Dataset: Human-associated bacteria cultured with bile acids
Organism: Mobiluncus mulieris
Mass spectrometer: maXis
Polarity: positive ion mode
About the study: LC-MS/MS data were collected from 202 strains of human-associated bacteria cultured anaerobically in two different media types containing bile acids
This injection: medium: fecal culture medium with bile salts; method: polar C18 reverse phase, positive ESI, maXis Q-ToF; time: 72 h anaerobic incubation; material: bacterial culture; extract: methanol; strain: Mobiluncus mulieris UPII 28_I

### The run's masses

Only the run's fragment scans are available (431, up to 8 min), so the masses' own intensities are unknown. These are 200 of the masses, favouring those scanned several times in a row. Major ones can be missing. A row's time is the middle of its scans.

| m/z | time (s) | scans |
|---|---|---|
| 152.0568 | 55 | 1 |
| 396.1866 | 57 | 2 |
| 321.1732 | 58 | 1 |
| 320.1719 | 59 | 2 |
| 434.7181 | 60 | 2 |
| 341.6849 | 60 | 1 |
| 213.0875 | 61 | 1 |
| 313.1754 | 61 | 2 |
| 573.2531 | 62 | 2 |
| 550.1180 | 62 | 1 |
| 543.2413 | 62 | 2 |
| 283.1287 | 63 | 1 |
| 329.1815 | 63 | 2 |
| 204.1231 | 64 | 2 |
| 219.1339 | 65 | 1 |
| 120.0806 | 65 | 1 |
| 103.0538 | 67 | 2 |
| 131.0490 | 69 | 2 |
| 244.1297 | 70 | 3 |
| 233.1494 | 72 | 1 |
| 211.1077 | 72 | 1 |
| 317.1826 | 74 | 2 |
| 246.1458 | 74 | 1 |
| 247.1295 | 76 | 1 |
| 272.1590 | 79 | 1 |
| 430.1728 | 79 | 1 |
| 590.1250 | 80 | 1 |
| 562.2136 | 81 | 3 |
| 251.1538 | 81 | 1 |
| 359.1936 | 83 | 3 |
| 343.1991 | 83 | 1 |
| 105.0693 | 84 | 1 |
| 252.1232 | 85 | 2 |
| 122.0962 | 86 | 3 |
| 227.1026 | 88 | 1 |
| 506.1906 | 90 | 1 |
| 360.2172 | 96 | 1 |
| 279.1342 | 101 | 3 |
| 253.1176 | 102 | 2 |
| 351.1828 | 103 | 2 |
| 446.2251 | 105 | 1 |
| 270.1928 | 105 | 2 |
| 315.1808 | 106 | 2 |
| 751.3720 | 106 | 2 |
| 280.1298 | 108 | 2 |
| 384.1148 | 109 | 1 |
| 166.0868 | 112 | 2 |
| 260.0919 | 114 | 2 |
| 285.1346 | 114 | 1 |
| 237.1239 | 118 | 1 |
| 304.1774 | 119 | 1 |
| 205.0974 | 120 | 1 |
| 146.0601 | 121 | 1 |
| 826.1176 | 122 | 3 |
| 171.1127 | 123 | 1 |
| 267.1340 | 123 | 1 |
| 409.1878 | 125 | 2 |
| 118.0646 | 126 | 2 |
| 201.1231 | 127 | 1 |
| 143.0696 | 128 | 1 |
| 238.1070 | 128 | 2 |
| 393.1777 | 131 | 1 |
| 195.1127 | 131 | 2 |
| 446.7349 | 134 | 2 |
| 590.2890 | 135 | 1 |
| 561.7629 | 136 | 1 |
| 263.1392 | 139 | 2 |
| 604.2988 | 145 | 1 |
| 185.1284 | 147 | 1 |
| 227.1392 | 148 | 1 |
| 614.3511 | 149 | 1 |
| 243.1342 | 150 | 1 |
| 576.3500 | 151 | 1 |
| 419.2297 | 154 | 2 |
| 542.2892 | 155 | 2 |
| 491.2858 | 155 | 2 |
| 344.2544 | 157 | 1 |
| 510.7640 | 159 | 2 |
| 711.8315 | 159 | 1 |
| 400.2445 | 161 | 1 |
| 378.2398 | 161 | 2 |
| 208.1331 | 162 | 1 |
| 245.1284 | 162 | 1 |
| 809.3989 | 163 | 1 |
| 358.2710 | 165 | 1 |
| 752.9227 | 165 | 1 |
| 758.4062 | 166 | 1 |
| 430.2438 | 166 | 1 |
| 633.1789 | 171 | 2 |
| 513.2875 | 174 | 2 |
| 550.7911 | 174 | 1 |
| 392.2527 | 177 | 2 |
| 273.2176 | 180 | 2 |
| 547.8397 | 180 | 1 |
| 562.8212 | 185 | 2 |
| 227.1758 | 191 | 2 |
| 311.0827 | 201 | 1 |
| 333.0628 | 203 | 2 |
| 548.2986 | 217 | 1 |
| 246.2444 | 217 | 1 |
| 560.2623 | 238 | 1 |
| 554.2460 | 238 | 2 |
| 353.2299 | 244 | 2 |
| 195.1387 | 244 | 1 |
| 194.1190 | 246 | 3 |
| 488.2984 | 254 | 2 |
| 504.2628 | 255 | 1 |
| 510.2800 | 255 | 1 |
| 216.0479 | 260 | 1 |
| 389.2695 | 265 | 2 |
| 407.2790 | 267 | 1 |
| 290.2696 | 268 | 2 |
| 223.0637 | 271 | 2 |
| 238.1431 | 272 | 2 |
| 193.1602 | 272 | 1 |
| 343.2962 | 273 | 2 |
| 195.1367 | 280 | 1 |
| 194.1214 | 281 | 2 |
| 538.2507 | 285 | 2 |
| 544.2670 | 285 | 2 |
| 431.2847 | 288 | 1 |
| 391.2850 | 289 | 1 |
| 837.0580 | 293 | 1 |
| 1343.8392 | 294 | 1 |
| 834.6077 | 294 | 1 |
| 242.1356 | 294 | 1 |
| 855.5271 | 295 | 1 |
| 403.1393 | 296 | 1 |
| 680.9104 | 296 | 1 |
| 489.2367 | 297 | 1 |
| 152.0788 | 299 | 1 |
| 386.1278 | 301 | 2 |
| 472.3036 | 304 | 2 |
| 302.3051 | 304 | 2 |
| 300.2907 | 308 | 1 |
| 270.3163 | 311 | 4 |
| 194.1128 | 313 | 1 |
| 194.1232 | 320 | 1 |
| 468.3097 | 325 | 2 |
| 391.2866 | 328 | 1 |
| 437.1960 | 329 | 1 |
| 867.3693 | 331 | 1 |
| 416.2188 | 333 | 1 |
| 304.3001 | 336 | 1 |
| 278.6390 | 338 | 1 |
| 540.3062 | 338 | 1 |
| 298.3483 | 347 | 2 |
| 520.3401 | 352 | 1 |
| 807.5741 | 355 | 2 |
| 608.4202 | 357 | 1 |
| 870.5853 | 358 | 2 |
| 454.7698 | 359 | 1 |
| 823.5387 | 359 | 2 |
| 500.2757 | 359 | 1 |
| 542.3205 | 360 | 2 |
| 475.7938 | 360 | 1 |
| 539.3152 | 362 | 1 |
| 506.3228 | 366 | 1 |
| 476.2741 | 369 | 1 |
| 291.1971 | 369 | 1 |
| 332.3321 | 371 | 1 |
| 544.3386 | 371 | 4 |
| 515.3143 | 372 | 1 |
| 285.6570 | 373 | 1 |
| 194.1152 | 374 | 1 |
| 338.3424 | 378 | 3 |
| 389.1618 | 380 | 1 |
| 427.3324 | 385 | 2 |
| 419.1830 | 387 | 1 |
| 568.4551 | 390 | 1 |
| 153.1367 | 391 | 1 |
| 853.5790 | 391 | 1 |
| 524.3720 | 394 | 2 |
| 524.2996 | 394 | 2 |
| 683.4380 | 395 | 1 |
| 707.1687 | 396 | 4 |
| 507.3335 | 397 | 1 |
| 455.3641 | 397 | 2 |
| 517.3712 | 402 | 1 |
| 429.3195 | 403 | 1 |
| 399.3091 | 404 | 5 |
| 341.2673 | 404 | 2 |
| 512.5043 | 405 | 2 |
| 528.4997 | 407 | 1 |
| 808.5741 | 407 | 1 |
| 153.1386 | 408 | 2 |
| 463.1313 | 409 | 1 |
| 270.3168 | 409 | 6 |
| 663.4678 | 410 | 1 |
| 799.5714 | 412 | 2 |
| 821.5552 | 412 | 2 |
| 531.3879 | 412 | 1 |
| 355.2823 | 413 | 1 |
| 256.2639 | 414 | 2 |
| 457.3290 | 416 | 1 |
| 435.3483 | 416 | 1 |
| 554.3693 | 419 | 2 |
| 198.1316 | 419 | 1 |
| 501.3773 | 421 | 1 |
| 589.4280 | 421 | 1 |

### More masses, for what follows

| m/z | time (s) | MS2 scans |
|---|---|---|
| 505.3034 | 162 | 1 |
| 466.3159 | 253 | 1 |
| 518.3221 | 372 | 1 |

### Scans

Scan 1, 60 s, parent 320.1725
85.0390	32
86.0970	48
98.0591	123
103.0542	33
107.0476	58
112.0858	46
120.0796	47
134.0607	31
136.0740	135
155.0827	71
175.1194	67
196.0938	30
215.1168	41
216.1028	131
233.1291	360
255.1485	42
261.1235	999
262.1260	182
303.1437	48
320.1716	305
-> Tentatively N=C(N)NCCCC1NC(=O)C(Cc2ccc(O)cc2)NC1=O or a related isomer (C15H21N5O3, [M+H]+). (p = 0.64).
Assigned peaks:
320.1716 C15H22N5O3+ (precursor)
303.1437 C15H19N4O3+
261.1235 C14H17N2O3+
215.1168 C13H15N2O+
136.0740 C6H8N4+•
120.0796 C8H10N+
112.0858 C5H10N3+
98.0591 C5H8NO+
86.0970 C5H12N+

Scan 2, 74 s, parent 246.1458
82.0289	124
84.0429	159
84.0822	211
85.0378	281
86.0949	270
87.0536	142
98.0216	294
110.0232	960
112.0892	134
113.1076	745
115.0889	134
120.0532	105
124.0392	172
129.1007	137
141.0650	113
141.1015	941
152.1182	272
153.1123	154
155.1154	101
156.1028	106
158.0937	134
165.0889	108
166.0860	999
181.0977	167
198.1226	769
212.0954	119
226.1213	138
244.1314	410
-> Tentatively Asn-Leu, CC(C)CC(NC(=O)C(N)CC(N)=O)C(=O)O or a related isomer (C10H19N3O4, [M+H]+). (p = 0.50).
Assigned peaks:
198.1226 C9H16N3O2+
166.0860 C9H12NO2+
165.0889 C8H11N3O+•
152.1182 C8H14N3+
141.1015 C7H13N2O+
141.0650 C6H9N2O2+
124.0392 C6H6NO2+
113.1076 C6H13N2+
110.0232 C5H4NO2+
82.0289 C4H4NO+
Candidates for C10H19N3O4 [M+H]+, with the chance of each:
41% Asn-Leu, CC(C)CC(NC(=O)C(N)CC(N)=O)C(=O)O
3% Asparaginyl-Isoleucine, CCC(C)C(NC(=O)C(N)CC(N)=O)C(=O)O
56% other

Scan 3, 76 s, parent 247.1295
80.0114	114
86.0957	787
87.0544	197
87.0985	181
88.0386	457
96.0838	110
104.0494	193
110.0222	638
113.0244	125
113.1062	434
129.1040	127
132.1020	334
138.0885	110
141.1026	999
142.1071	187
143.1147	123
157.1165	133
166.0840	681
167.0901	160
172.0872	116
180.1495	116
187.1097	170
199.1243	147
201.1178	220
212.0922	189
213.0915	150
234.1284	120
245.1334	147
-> Tentatively aspartylleucine, CC(C)CC(NC(=O)C(N)CC(=O)O)C(=O)O or a related isomer (C10H18N2O5, [M+H]+). (p = 0.59).
Assigned peaks:
141.1026 C7H13N2O+
132.1020 C6H14NO2+
113.1062 C6H13N2+
104.0494 C7H6N+
88.0386 C3H6NO2+
87.0544 C3H7N2O+
86.0957 C5H12N+
Candidates for C10H18N2O5 [M+H]+, with the chance of each:
21% aspartylleucine, CC(C)CC(NC(=O)C(N)CC(=O)O)C(=O)O
11% Asp-Ile, CCC(C)C(NC(=O)C(N)CC(=O)O)C(=O)O
5% 2-[(2-amino-3-carboxypropanoyl)amino]hexanoic acid, CCCCC(NC(=O)C(N)CC(=O)O)C(=O)O
63% other

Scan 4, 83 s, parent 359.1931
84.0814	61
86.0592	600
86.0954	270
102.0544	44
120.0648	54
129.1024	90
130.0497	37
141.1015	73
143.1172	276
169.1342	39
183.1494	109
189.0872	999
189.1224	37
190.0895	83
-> C15H27N4O6+; most likely C15H26N4O6 as [M+H]+. No structure assigned. (p = 0.95).
Assigned peaks:
189.0872 C7H13N2O4+
183.1494 C10H19N2O+
143.1172 C7H15N2O+
141.1015 C7H13N2O+
129.1024 C6H13N2O+
120.0648 C4H10NO3+
102.0544 C4H8NO2+
86.0954 C5H12N+
86.0592 C4H8NO+
84.0814 C5H10N+
Candidates for C15H26N4O6 [M+H]+, with the chance of each:
10% CC(C)CC(NC(=O)CN)C(=O)N1CC(O)CC1C(=O)NCC(=O)O (in silico)
4% CCC(C)C(NC(=O)CN)C(=O)N1CC(O)CC1C(=O)NCC(=O)O (in silico)
86% other

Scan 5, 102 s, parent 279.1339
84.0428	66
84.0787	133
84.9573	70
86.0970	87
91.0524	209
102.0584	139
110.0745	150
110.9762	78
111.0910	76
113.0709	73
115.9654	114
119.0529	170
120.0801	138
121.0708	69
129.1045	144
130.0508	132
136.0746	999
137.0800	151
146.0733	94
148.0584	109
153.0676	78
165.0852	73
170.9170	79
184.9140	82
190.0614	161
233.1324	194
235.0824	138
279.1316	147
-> C14H19N2O4+; most likely C14H18N2O4 as [M+H]+. No structure assigned.

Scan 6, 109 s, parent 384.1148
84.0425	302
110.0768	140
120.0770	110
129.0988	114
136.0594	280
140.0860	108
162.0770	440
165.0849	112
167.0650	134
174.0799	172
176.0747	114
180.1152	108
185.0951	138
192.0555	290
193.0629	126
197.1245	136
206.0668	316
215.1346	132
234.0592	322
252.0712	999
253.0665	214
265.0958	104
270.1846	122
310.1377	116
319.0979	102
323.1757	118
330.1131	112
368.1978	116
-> [M+H]+ of C14H17N5O8; probably S-N6-succinyladenosine, O=C(O)CC(Nc1ncnc2c1ncn2C1OC(CO)C(O)C1O)C(=O)O or a near isomer. (p = 0.76).
Assigned peaks:
253.0665 C7H13N2O8+
234.0592 C8H12NO7+
206.0668 C8H8N5O2+
193.0629 C12H7N3+•
167.0650 C4H11N2O5+
162.0770 C7H8N5+
136.0594 C4H10NO4+
120.0770 C3H10N3O2+
Candidates for C14H17N5O8 [M+H]+, with the chance of each:
47% S-N6-succinyladenosine, O=C(O)CC(Nc1ncnc2c1ncn2C1OC(CO)C(O)C1O)C(=O)O
53% other

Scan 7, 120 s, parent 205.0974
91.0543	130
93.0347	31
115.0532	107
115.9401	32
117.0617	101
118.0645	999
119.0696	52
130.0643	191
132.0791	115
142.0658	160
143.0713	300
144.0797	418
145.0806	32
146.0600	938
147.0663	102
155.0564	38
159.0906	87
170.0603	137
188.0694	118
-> Putatively Tryptophan (C11H12N2O2, [M+H]+): C(N)(Cc1c[nH]c2ccccc12)C(=O)O No standard was run, so an isomer is possible.
Assigned peaks:
188.0694 C11H10NO2+
170.0603 C11H8NO+
159.0906 C10H11N2+ tryptophan immonium
146.0600 C9H8NO+
144.0797 C10H10N+
130.0643 C9H8N+ indolylmethyl (quinolinium)
118.0645 C8H8N+ (piece *c1c[nH]c2ccccc12)
115.0532 C9H7+
91.0543 C7H7+

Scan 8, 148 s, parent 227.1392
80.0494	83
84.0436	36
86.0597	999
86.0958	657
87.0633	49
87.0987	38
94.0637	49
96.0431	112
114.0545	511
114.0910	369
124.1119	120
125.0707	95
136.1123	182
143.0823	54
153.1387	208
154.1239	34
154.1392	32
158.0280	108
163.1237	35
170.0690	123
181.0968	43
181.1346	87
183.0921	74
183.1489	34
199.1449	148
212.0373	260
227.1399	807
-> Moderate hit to cyclo(L-Leu-L-4-Hyp), CC(C)CC1NC(=O)C2CC(O)CN2C1=O; C11H18N2O3 as [M+H]+. The formula is firmer than the structure.
Assigned peaks:
227.1399 C11H19N2O3+ (precursor)
183.1489 C10H19N2O+
170.0690 C7H10N2O3+•
153.1387 C9H17N2+
136.1123 C9H14N+
124.1119 C8H14N+
114.0910 C6H12NO+
114.0545 C5H8NO2+
86.0958 C5H12N+
86.0597 C4H8NO+
80.0494 C5H6N+

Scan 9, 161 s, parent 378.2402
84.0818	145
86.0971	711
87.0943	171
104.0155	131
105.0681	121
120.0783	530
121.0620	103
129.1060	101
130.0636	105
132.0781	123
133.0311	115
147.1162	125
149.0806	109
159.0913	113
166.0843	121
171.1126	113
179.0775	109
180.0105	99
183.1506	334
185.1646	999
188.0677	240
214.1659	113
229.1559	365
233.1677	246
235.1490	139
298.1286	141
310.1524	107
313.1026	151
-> C20H32N3O4+; most likely C20H31N3O4 as [M+H]+. No structure assigned. This scan alone may not settle the call. (p = 0.72).
Assigned peaks:
229.1559 C14H19N3+•
185.1646 C10H21N2O+
171.1126 C8H15N2O2+
159.0913 C10H11N2+
149.0806 C6H13O4+
147.1162 C11H15+
86.0971 C5H12N+
Candidates for C20H31N3O4 [M+H]+, with the chance of each:
17% Leu-Val-Phe, CC(C)CC(N)C(=O)NC(C(=O)NC(Cc1ccccc1)C(=O)O)C(C)C
6% Ile-Val-Phe, CCC(C)C(N)C(=O)NC(C(=O)NC(Cc1ccccc1)C(=O)O)C(C)C
5% Ile-Phe-Val, CCC(C)C(N)C(=O)NC(Cc1ccccc1)C(=O)NC(C(=O)O)C(C)C
4% Phe-Leu-Val, CC(C)CC(NC(=O)C(N)Cc1ccccc1)C(=O)NC(C(=O)O)C(C)C
68% other

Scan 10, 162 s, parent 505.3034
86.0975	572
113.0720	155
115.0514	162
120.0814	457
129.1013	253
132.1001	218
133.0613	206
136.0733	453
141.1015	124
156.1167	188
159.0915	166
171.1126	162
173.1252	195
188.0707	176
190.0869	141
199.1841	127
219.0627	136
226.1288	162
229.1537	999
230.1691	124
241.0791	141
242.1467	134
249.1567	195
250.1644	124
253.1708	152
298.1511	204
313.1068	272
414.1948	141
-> Tentatively CCC(C)C(NC(=O)C1CCCN1C(=O)C(NC(=O)C(N)Cc1ccc(O)cc1)C(C)CC)C(=O)O or a related isomer (C26H40N4O6, [M+H]+). This scan alone may not settle the call. (p = 0.52).
Assigned peaks:
298.1511 C14H22N2O5+•
250.1644 C11H24NO5+
229.1537 C11H21N2O3+
226.1288 C8H20NO6+
219.0627 C10H9N3O3+•
188.0707 C11H10NO2+
171.1126 C8H15N2O2+
159.0915 C10H11N2+
141.1015 C7H13N2O+
133.0613 C4H9N2O3+
129.1013 C6H13N2O+
120.0814 C8H10N+
Candidates for C26H40N4O6 [M+H]+, with the chance of each:
11% CCC(C)C(NC(=O)C1CCCN1C(=O)C(NC(=O)C(N)Cc1ccc(O)cc1)C(C)CC)C(=O)O
89% other

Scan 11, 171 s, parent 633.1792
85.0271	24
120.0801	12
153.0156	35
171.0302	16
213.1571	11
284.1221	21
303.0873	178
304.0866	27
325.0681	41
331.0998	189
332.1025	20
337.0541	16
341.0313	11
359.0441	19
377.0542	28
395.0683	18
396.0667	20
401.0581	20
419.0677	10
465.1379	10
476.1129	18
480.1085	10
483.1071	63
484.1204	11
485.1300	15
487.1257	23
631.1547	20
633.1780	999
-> [M+Na]+ of C28H34O15; probably Neohesperidin, COc1ccc(C2CC(=O)c3c(O)cc(OC4OC(CO)C(O)C(O)C4OC4OC(C)C(O)C(O)C4O)cc3O2)cc1O or a near isomer. (p = 0.84).
Assigned peaks:
633.1780 C28H34NaO15+ (precursor)
465.1379 C22H25O11+
396.0667 C17H16O11+•
377.0542 C10H17O15+
359.0441 C10H15O14+
341.0313 C8H14NaO13+
337.0541 C15H13O9+
331.0998 C12H20NaO9+
325.0681 C16H14NaO6+
304.0866 C23H12O+•
153.0156 C5H6NaO4+
Candidates for C28H34O15 [M+Na]+, with the chance of each:
9% Neohesperidin, COc1ccc(C2CC(=O)c3c(O)cc(OC4OC(CO)C(O)C(O)C4OC4OC(C)C(O)C(O)C4O)cc3O2)cc1O
6% Hesperidin, COc1ccc(C2CC(=O)c3c(O)cc(OC4OC(COC5OC(C)C(O)C(O)C5O)C(O)C(O)C4O)cc3O2)cc1O
6% COc1cc(C2CC(=O)c3c(O)cc(OC4OC(CO)C(O)C(O)C4OC4OC(C)C(O)C(O)C4O)cc3O2)ccc1O
6% COc1ccc(C=CC(=O)c2c(O)cc(OC3OC(CO)C(O)C(O)C3OC3OC(C)C(O)C(O)C3O)cc2O)cc1O
4% Clematin, COc1cc(C2CC(=O)c3c(O)cc(OC4OC(COC5OC(C)C(O)C(O)C5O)C(O)C(O)C4O)cc3O2)ccc1O
69% other

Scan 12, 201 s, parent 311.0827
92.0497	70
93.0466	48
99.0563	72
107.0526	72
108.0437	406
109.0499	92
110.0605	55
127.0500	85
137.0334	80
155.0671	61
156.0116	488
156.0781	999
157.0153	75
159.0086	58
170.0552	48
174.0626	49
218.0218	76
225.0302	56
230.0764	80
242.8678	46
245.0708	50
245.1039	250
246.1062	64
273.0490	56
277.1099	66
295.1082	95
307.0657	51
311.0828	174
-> [M+H]+ of C12H14N4O4S, probably Sulfadimethoxine, COc1cc(NS(=O)(=O)c2ccc(N)cc2)nc(OC)n1. (p = 0.74).
Assigned peaks:
311.0828 C12H15N4O4S+ (precursor)
218.0218 C6H8N3O4S+ (piece *S(=O)(=O)Nc1cc(OC)nc(OC)n1)
170.0552 C6H8N3O3+
156.0116 C6H6NO2S+ (piece *S(=O)(=O)c1ccc(N)cc1)
137.0334 C6H5N2O2+
127.0500 C5H7N2O2+
110.0605 C6H8NO+
108.0437 C6H6NO+
107.0526 C4H11OS+
92.0497 C6H6N+ (piece *c1ccc(N)cc1)
Candidates for C12H14N4O4S [M+H]+, with the chance of each:
74% Sulfadimethoxine, COc1cc(NS(=O)(=O)c2ccc(N)cc2)nc(OC)n1
9% sulphamoprine, COc1cc(OC)nc(NS(=O)(=O)c2ccc(N)cc2)n1
5% Sulfadoxine, COc1ncnc(NS(=O)(=O)c2ccc(N)cc2)c1OC
12% other

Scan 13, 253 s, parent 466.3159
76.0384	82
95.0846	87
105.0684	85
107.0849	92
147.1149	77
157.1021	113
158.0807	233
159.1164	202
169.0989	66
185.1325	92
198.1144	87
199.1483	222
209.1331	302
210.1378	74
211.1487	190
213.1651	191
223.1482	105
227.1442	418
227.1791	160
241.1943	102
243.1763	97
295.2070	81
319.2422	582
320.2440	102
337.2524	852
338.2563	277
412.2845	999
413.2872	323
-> Formula C26H43NO6, ion [M+H]+. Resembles glycocholic acid (CC(CCC(=O)NCC(=O)O)C1CCC2C3C(O)CC4CC(O)CCC4(C)C3CC(O)C12C) but not peak for peak; possibly an isomer.
Assigned peaks:
412.2845 C26H38NO3+
337.2524 C24H33O+
319.2422 C24H31+
241.1943 C18H25+
227.1791 C17H23+
223.1482 C17H19+
199.1483 C15H19+
185.1325 C14H17+
159.1164 C12H15+
158.0807 C7H12NO3+
107.0849 C8H11+
95.0846 C7H11+
76.0384 C2H6NO2+

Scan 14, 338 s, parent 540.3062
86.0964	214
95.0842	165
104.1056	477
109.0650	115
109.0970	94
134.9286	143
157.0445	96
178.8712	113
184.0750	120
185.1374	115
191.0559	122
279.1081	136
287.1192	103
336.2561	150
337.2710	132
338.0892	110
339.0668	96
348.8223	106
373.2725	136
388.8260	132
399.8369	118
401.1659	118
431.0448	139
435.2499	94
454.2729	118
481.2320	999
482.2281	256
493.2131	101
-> Tentatively the lipid LPC 18:3 (C26H48NO7P, [M+Na]+). (p = 0.62).
Assigned peaks:
482.2281 C22H38NNaO7P+
481.2320 C23H39NaO7P+
373.2725 C24H37O3+
337.2710 C19H38NaO3+
184.0750 C12H10NO+
109.0650 C7H9O+
95.0842 C7H11+
86.0964 C5H12N+

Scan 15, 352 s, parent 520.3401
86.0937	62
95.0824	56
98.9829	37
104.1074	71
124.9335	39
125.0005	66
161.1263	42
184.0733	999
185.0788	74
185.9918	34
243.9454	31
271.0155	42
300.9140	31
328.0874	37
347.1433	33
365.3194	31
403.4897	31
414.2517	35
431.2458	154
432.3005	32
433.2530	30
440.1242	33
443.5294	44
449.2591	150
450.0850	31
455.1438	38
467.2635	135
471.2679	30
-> Fragments are those of a lysophosphatidylcholine. Mass fits LPC 18:2, C26H50NO7P, as [M+H]+.
Assigned peaks:
184.0733 C5H15NO4P+
104.1074 C5H14NO+

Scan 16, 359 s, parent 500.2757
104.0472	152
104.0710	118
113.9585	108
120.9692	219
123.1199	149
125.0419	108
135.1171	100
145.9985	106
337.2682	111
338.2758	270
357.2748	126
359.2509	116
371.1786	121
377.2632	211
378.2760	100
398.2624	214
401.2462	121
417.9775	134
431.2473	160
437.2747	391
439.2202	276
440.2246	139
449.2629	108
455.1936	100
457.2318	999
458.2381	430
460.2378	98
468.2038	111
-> Tentatively the lipid LPE 18:2 (C23H44NO7P, [M+Na]+).

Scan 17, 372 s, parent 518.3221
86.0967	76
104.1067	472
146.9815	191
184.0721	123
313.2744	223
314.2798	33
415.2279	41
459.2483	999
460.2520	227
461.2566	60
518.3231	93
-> Tentative: LPC 16:0 (C24H50NO7P, [M+Na]+). The spectrum gives chain length, not branching or attachment site.
Assigned peaks:
518.3231 C24H50NNaO7P+ (precursor)
459.2483 C21H41NaO7P+
313.2744 C22H35N+•
146.9815 C2H5NaO4P+
104.1067 C5H14NO+
86.0967 C5H12N+

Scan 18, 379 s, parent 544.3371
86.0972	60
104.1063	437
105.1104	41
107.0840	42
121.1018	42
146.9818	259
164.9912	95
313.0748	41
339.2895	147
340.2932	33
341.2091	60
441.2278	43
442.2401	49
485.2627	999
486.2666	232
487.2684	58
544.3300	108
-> C26H52NNaO7P+; most likely C26H52NO7P as [M+Na]+. No structure assigned. (p = 0.94).
Assigned peaks:
544.3300 C26H52NNaO7P+ (precursor)
485.2627 C23H43NaO7P+
339.2895 C21H39O3+
164.9912 C2H7NaO5P+
146.9818 C2H5NaO4P+
104.1063 C5H14NO+

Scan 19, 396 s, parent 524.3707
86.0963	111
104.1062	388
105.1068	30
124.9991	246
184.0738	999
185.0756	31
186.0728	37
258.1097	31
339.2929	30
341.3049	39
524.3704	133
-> Fragments are those of a lysophosphatidylcholine. Mass fits LPC 18:0, C26H54NO7P, as [M+H]+. Branching and the place of the chain on the backbone are not determined.
Assigned peaks:
524.3704 C26H55NO7P+ (precursor)
124.9991 C2H6O4P+
104.1062 C5H14NO+
86.0963 C5H12N+

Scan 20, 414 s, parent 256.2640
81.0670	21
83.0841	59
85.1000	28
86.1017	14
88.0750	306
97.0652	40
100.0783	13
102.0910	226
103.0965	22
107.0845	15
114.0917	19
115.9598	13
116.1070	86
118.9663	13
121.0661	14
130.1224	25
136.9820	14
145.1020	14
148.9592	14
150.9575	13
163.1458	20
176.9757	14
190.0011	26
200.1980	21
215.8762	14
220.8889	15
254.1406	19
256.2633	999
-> [M+H]+ of C16H33NO; probably Palmitamide, CCCCCCCCCCCCCCCC(N)=O or a near isomer. (p = 0.73).
Assigned peaks:
256.2633 C16H34NO+ (precursor)
130.1224 C7H16NO+
116.1070 C6H14NO+
114.0917 C6H12NO+
107.0845 C8H11+
102.0910 C5H12NO+
97.0652 C6H9O+
88.0750 C4H10NO+
85.1000 C6H13+

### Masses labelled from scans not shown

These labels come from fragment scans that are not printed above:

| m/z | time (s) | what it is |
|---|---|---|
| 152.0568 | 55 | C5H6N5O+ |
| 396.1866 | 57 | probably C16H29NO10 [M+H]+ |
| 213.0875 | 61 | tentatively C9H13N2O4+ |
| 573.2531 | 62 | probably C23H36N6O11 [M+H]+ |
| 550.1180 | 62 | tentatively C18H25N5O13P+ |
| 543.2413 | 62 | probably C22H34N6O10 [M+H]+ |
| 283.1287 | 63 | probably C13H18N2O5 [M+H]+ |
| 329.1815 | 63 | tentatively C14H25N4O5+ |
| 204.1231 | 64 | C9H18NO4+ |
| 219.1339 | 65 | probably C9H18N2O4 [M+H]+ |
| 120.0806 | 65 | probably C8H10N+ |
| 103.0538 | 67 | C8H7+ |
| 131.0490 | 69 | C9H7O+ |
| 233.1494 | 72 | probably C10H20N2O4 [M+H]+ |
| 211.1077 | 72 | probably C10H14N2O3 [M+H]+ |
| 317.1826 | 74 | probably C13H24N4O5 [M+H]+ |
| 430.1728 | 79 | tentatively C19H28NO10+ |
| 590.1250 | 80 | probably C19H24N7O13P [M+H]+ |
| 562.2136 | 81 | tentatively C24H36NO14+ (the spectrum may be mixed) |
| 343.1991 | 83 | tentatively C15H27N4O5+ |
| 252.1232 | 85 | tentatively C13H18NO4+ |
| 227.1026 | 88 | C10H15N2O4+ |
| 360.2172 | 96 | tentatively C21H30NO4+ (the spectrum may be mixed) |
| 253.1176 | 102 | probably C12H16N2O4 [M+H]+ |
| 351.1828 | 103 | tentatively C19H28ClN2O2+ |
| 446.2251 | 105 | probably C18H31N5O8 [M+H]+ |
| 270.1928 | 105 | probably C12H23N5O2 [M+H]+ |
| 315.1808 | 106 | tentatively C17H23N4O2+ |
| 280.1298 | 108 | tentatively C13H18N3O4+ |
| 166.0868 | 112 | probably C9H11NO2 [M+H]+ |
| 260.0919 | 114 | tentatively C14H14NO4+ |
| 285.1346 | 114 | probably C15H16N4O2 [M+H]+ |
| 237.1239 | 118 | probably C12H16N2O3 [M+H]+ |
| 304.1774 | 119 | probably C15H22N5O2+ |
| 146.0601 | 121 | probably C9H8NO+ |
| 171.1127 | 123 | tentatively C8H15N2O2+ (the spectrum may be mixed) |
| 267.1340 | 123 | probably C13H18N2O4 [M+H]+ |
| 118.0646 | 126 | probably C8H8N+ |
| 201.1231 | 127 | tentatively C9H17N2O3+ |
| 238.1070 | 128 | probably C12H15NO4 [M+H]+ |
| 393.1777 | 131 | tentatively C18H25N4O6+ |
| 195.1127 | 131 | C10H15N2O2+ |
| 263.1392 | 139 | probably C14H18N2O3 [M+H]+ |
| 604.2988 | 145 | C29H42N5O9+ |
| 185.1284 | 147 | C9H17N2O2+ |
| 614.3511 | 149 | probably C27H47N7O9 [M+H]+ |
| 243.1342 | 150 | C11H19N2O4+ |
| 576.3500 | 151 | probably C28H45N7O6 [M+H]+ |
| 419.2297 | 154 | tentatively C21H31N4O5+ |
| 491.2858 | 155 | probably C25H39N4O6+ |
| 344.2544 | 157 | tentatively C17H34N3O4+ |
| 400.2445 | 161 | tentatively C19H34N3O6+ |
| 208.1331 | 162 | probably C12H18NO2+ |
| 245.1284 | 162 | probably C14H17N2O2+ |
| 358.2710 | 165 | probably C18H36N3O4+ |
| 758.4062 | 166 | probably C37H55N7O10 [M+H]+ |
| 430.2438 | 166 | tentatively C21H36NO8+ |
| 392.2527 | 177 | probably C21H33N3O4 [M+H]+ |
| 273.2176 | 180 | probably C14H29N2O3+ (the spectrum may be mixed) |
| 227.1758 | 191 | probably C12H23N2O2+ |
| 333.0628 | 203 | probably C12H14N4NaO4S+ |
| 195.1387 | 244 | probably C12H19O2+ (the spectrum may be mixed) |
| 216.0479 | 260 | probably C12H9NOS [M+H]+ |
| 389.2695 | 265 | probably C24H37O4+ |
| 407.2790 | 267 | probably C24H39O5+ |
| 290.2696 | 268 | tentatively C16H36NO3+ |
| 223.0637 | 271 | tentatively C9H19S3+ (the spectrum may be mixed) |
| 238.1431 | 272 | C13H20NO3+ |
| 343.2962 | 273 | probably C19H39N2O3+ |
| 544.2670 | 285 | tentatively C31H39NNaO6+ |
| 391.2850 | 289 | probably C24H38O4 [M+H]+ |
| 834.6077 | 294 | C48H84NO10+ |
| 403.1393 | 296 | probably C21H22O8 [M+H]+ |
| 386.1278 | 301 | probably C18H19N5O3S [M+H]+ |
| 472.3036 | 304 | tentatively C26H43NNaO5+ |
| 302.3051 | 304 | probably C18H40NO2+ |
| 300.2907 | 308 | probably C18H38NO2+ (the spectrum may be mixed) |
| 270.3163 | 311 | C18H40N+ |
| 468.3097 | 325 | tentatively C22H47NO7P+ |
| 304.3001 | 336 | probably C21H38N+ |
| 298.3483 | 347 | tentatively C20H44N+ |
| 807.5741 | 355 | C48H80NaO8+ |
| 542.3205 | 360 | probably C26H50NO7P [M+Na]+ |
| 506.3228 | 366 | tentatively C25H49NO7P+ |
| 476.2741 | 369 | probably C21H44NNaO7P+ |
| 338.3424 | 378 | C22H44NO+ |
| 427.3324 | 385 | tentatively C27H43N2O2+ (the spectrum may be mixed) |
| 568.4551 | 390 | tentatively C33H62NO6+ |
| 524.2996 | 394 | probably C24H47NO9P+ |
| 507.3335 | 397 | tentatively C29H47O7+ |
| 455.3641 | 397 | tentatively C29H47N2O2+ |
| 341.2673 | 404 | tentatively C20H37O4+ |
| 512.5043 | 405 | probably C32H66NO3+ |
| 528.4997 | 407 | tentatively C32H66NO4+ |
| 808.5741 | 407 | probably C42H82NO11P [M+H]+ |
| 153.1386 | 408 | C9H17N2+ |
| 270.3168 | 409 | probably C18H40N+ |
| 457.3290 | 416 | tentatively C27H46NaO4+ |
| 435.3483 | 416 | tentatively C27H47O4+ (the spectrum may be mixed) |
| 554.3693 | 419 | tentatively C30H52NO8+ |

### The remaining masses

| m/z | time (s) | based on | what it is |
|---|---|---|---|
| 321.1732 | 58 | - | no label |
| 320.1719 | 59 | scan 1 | tentatively N=C(N)NCCCC1NC(=O)C(Cc2ccc(O)cc2)NC1=O or an isomer, C15H21N5O3 [M+H]+ |
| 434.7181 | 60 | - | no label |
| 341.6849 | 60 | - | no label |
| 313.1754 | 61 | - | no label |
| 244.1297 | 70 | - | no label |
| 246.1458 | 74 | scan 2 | tentatively Asn-Leu or an isomer, C10H19N3O4 [M+H]+ |
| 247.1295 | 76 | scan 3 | tentatively aspartylleucine or an isomer, C10H18N2O5 [M+H]+ |
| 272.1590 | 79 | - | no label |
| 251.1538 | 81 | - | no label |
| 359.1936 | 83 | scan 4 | probably C15H26N4O6 [M+H]+ |
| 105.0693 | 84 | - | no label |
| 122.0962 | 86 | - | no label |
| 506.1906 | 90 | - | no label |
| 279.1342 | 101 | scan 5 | probably C14H18N2O4 [M+H]+ |
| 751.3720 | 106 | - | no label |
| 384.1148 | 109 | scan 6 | likely S-N6-succinyladenosine or an isomer, C14H17N5O8 [M+H]+ |
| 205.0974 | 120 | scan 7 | putatively Tryptophan, C11H12N2O2 [M+H]+ |
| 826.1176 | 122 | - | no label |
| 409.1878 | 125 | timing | probably [2M+H]+ of the molecule that gives 205.0974 (putatively Tryptophan) |
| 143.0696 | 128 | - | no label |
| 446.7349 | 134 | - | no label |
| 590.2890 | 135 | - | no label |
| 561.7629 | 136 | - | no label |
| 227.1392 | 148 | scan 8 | tentatively cyclo(L-Leu-L-4-Hyp) or an isomer, C11H18N2O3 [M+H]+ |
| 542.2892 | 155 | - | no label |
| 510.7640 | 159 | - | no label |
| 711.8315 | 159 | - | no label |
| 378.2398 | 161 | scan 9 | probably C20H31N3O4 [M+H]+ |
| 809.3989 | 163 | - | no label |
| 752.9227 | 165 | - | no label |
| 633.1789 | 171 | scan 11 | likely Neohesperidin or an isomer, C28H34O15 [M+Na]+ |
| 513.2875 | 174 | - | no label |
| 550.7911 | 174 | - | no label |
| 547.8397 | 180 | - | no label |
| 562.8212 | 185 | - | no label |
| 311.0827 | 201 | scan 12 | likely Sulfadimethoxine, C12H14N4O4S [M+H]+, often an added standard |
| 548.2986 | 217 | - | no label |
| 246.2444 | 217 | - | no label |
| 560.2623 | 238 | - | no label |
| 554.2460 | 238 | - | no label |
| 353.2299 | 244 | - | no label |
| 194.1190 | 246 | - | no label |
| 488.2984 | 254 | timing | probably [M+Na]+ of the molecule that gives 466.3159 (tentatively glycocholic acid or an isomer) |
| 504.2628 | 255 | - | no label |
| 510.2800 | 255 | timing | probably [M+2Na-H]+ of the molecule that gives 466.3159 (tentatively glycocholic acid or an isomer) |
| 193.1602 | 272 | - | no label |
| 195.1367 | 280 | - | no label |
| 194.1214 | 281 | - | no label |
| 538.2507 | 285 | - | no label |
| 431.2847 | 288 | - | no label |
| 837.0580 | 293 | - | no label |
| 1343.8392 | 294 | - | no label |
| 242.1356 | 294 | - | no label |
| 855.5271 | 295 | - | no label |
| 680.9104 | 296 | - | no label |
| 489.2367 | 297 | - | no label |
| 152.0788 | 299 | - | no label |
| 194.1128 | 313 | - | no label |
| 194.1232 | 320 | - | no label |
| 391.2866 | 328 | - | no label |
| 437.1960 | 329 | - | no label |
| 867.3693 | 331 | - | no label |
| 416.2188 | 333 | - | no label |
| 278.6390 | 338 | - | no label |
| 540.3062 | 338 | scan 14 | tentatively LPC 18:3, C26H48NO7P [M+Na]+ |
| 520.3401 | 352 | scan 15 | LPC 18:2, C26H50NO7P [M+H]+ |
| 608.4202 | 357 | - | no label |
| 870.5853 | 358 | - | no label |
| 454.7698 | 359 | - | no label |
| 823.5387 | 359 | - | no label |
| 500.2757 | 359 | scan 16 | tentatively LPE 18:2, C23H44NO7P [M+Na]+ |
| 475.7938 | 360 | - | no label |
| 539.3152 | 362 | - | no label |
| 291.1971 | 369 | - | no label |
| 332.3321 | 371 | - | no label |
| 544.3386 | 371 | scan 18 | probably C26H52NO7P [M+Na]+ |
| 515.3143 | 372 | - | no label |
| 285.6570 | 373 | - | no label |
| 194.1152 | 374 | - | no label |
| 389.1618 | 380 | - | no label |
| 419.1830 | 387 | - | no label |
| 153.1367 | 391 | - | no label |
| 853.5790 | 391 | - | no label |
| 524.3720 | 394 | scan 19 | LPC 18:0, C26H54NO7P [M+H]+ |
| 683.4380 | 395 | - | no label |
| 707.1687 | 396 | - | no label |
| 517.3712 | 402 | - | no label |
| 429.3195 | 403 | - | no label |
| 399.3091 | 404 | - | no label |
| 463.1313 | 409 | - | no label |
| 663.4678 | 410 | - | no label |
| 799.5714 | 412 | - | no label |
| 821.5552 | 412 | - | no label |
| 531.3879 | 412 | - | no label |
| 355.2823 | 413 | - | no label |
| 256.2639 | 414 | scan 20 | likely Palmitamide or an isomer, C16H33NO [M+H]+, usually a lab contaminant |
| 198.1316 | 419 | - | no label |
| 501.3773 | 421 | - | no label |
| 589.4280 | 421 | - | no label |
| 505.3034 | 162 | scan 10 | tentatively CCC(C)C(NC(=O)C1CCCN1C(=O)C(NC(=O)C(N)Cc1ccc(O)cc1)C(C)CC)C(=O)O or an isomer, C26H40N4O6 [M+H]+ |
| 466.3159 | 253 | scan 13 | tentatively glycocholic acid or an isomer, C26H43NO6 [M+H]+ |
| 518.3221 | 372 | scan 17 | tentatively LPC 16:0 or an isomer, C24H50NO7P [M+Na]+ |

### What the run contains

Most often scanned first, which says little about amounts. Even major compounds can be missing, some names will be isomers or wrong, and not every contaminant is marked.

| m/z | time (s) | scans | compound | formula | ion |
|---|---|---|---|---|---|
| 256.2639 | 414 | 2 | likely Palmitamide or an isomer, usually a lab contaminant | C16H33NO | [M+H]+ |
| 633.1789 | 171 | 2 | likely Neohesperidin or an isomer | C28H34O15 | [M+Na]+ |
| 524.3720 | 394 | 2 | LPC 18:0 | C26H54NO7P | [M+H]+ |
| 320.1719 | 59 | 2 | tentatively N=C(N)NCCCC1NC(=O)C(Cc2ccc(O)cc2)NC1=O or an isomer | C15H21N5O3 | [M+H]+ |
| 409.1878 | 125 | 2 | putatively Tryptophan | C11H12N2O2 | probably [2M+H]+ |
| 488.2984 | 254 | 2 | tentatively glycocholic acid or an isomer | C26H43NO6 | probably [M+Na]+ |
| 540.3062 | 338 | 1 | tentatively LPC 18:3 | C26H48NO7P | [M+Na]+ |
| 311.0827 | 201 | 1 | likely Sulfadimethoxine, often an added standard | C12H14N4O4S | [M+H]+ |
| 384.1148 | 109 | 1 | likely S-N6-succinyladenosine or an isomer | C14H17N5O8 | [M+H]+ |
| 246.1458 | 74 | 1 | tentatively Asn-Leu or an isomer | C10H19N3O4 | [M+H]+ |
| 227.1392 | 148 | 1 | tentatively cyclo(L-Leu-L-4-Hyp) or an isomer | C11H18N2O3 | [M+H]+ |
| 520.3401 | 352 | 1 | LPC 18:2 | C26H50NO7P | [M+H]+ |
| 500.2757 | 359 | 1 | tentatively LPE 18:2 | C23H44NO7P | [M+Na]+ |
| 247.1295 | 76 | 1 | tentatively aspartylleucine or an isomer | C10H18N2O5 | [M+H]+ |
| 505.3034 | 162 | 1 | tentatively CCC(C)C(NC(=O)C1CCCN1C(=O)C(NC(=O)C(N)Cc1ccc(O)cc1)C(C)CC)C(=O)O or an isomer | C26H40N4O6 | [M+H]+ |
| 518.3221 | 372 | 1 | tentatively LPC 16:0 or an isomer | C24H50NO7P | [M+Na]+ |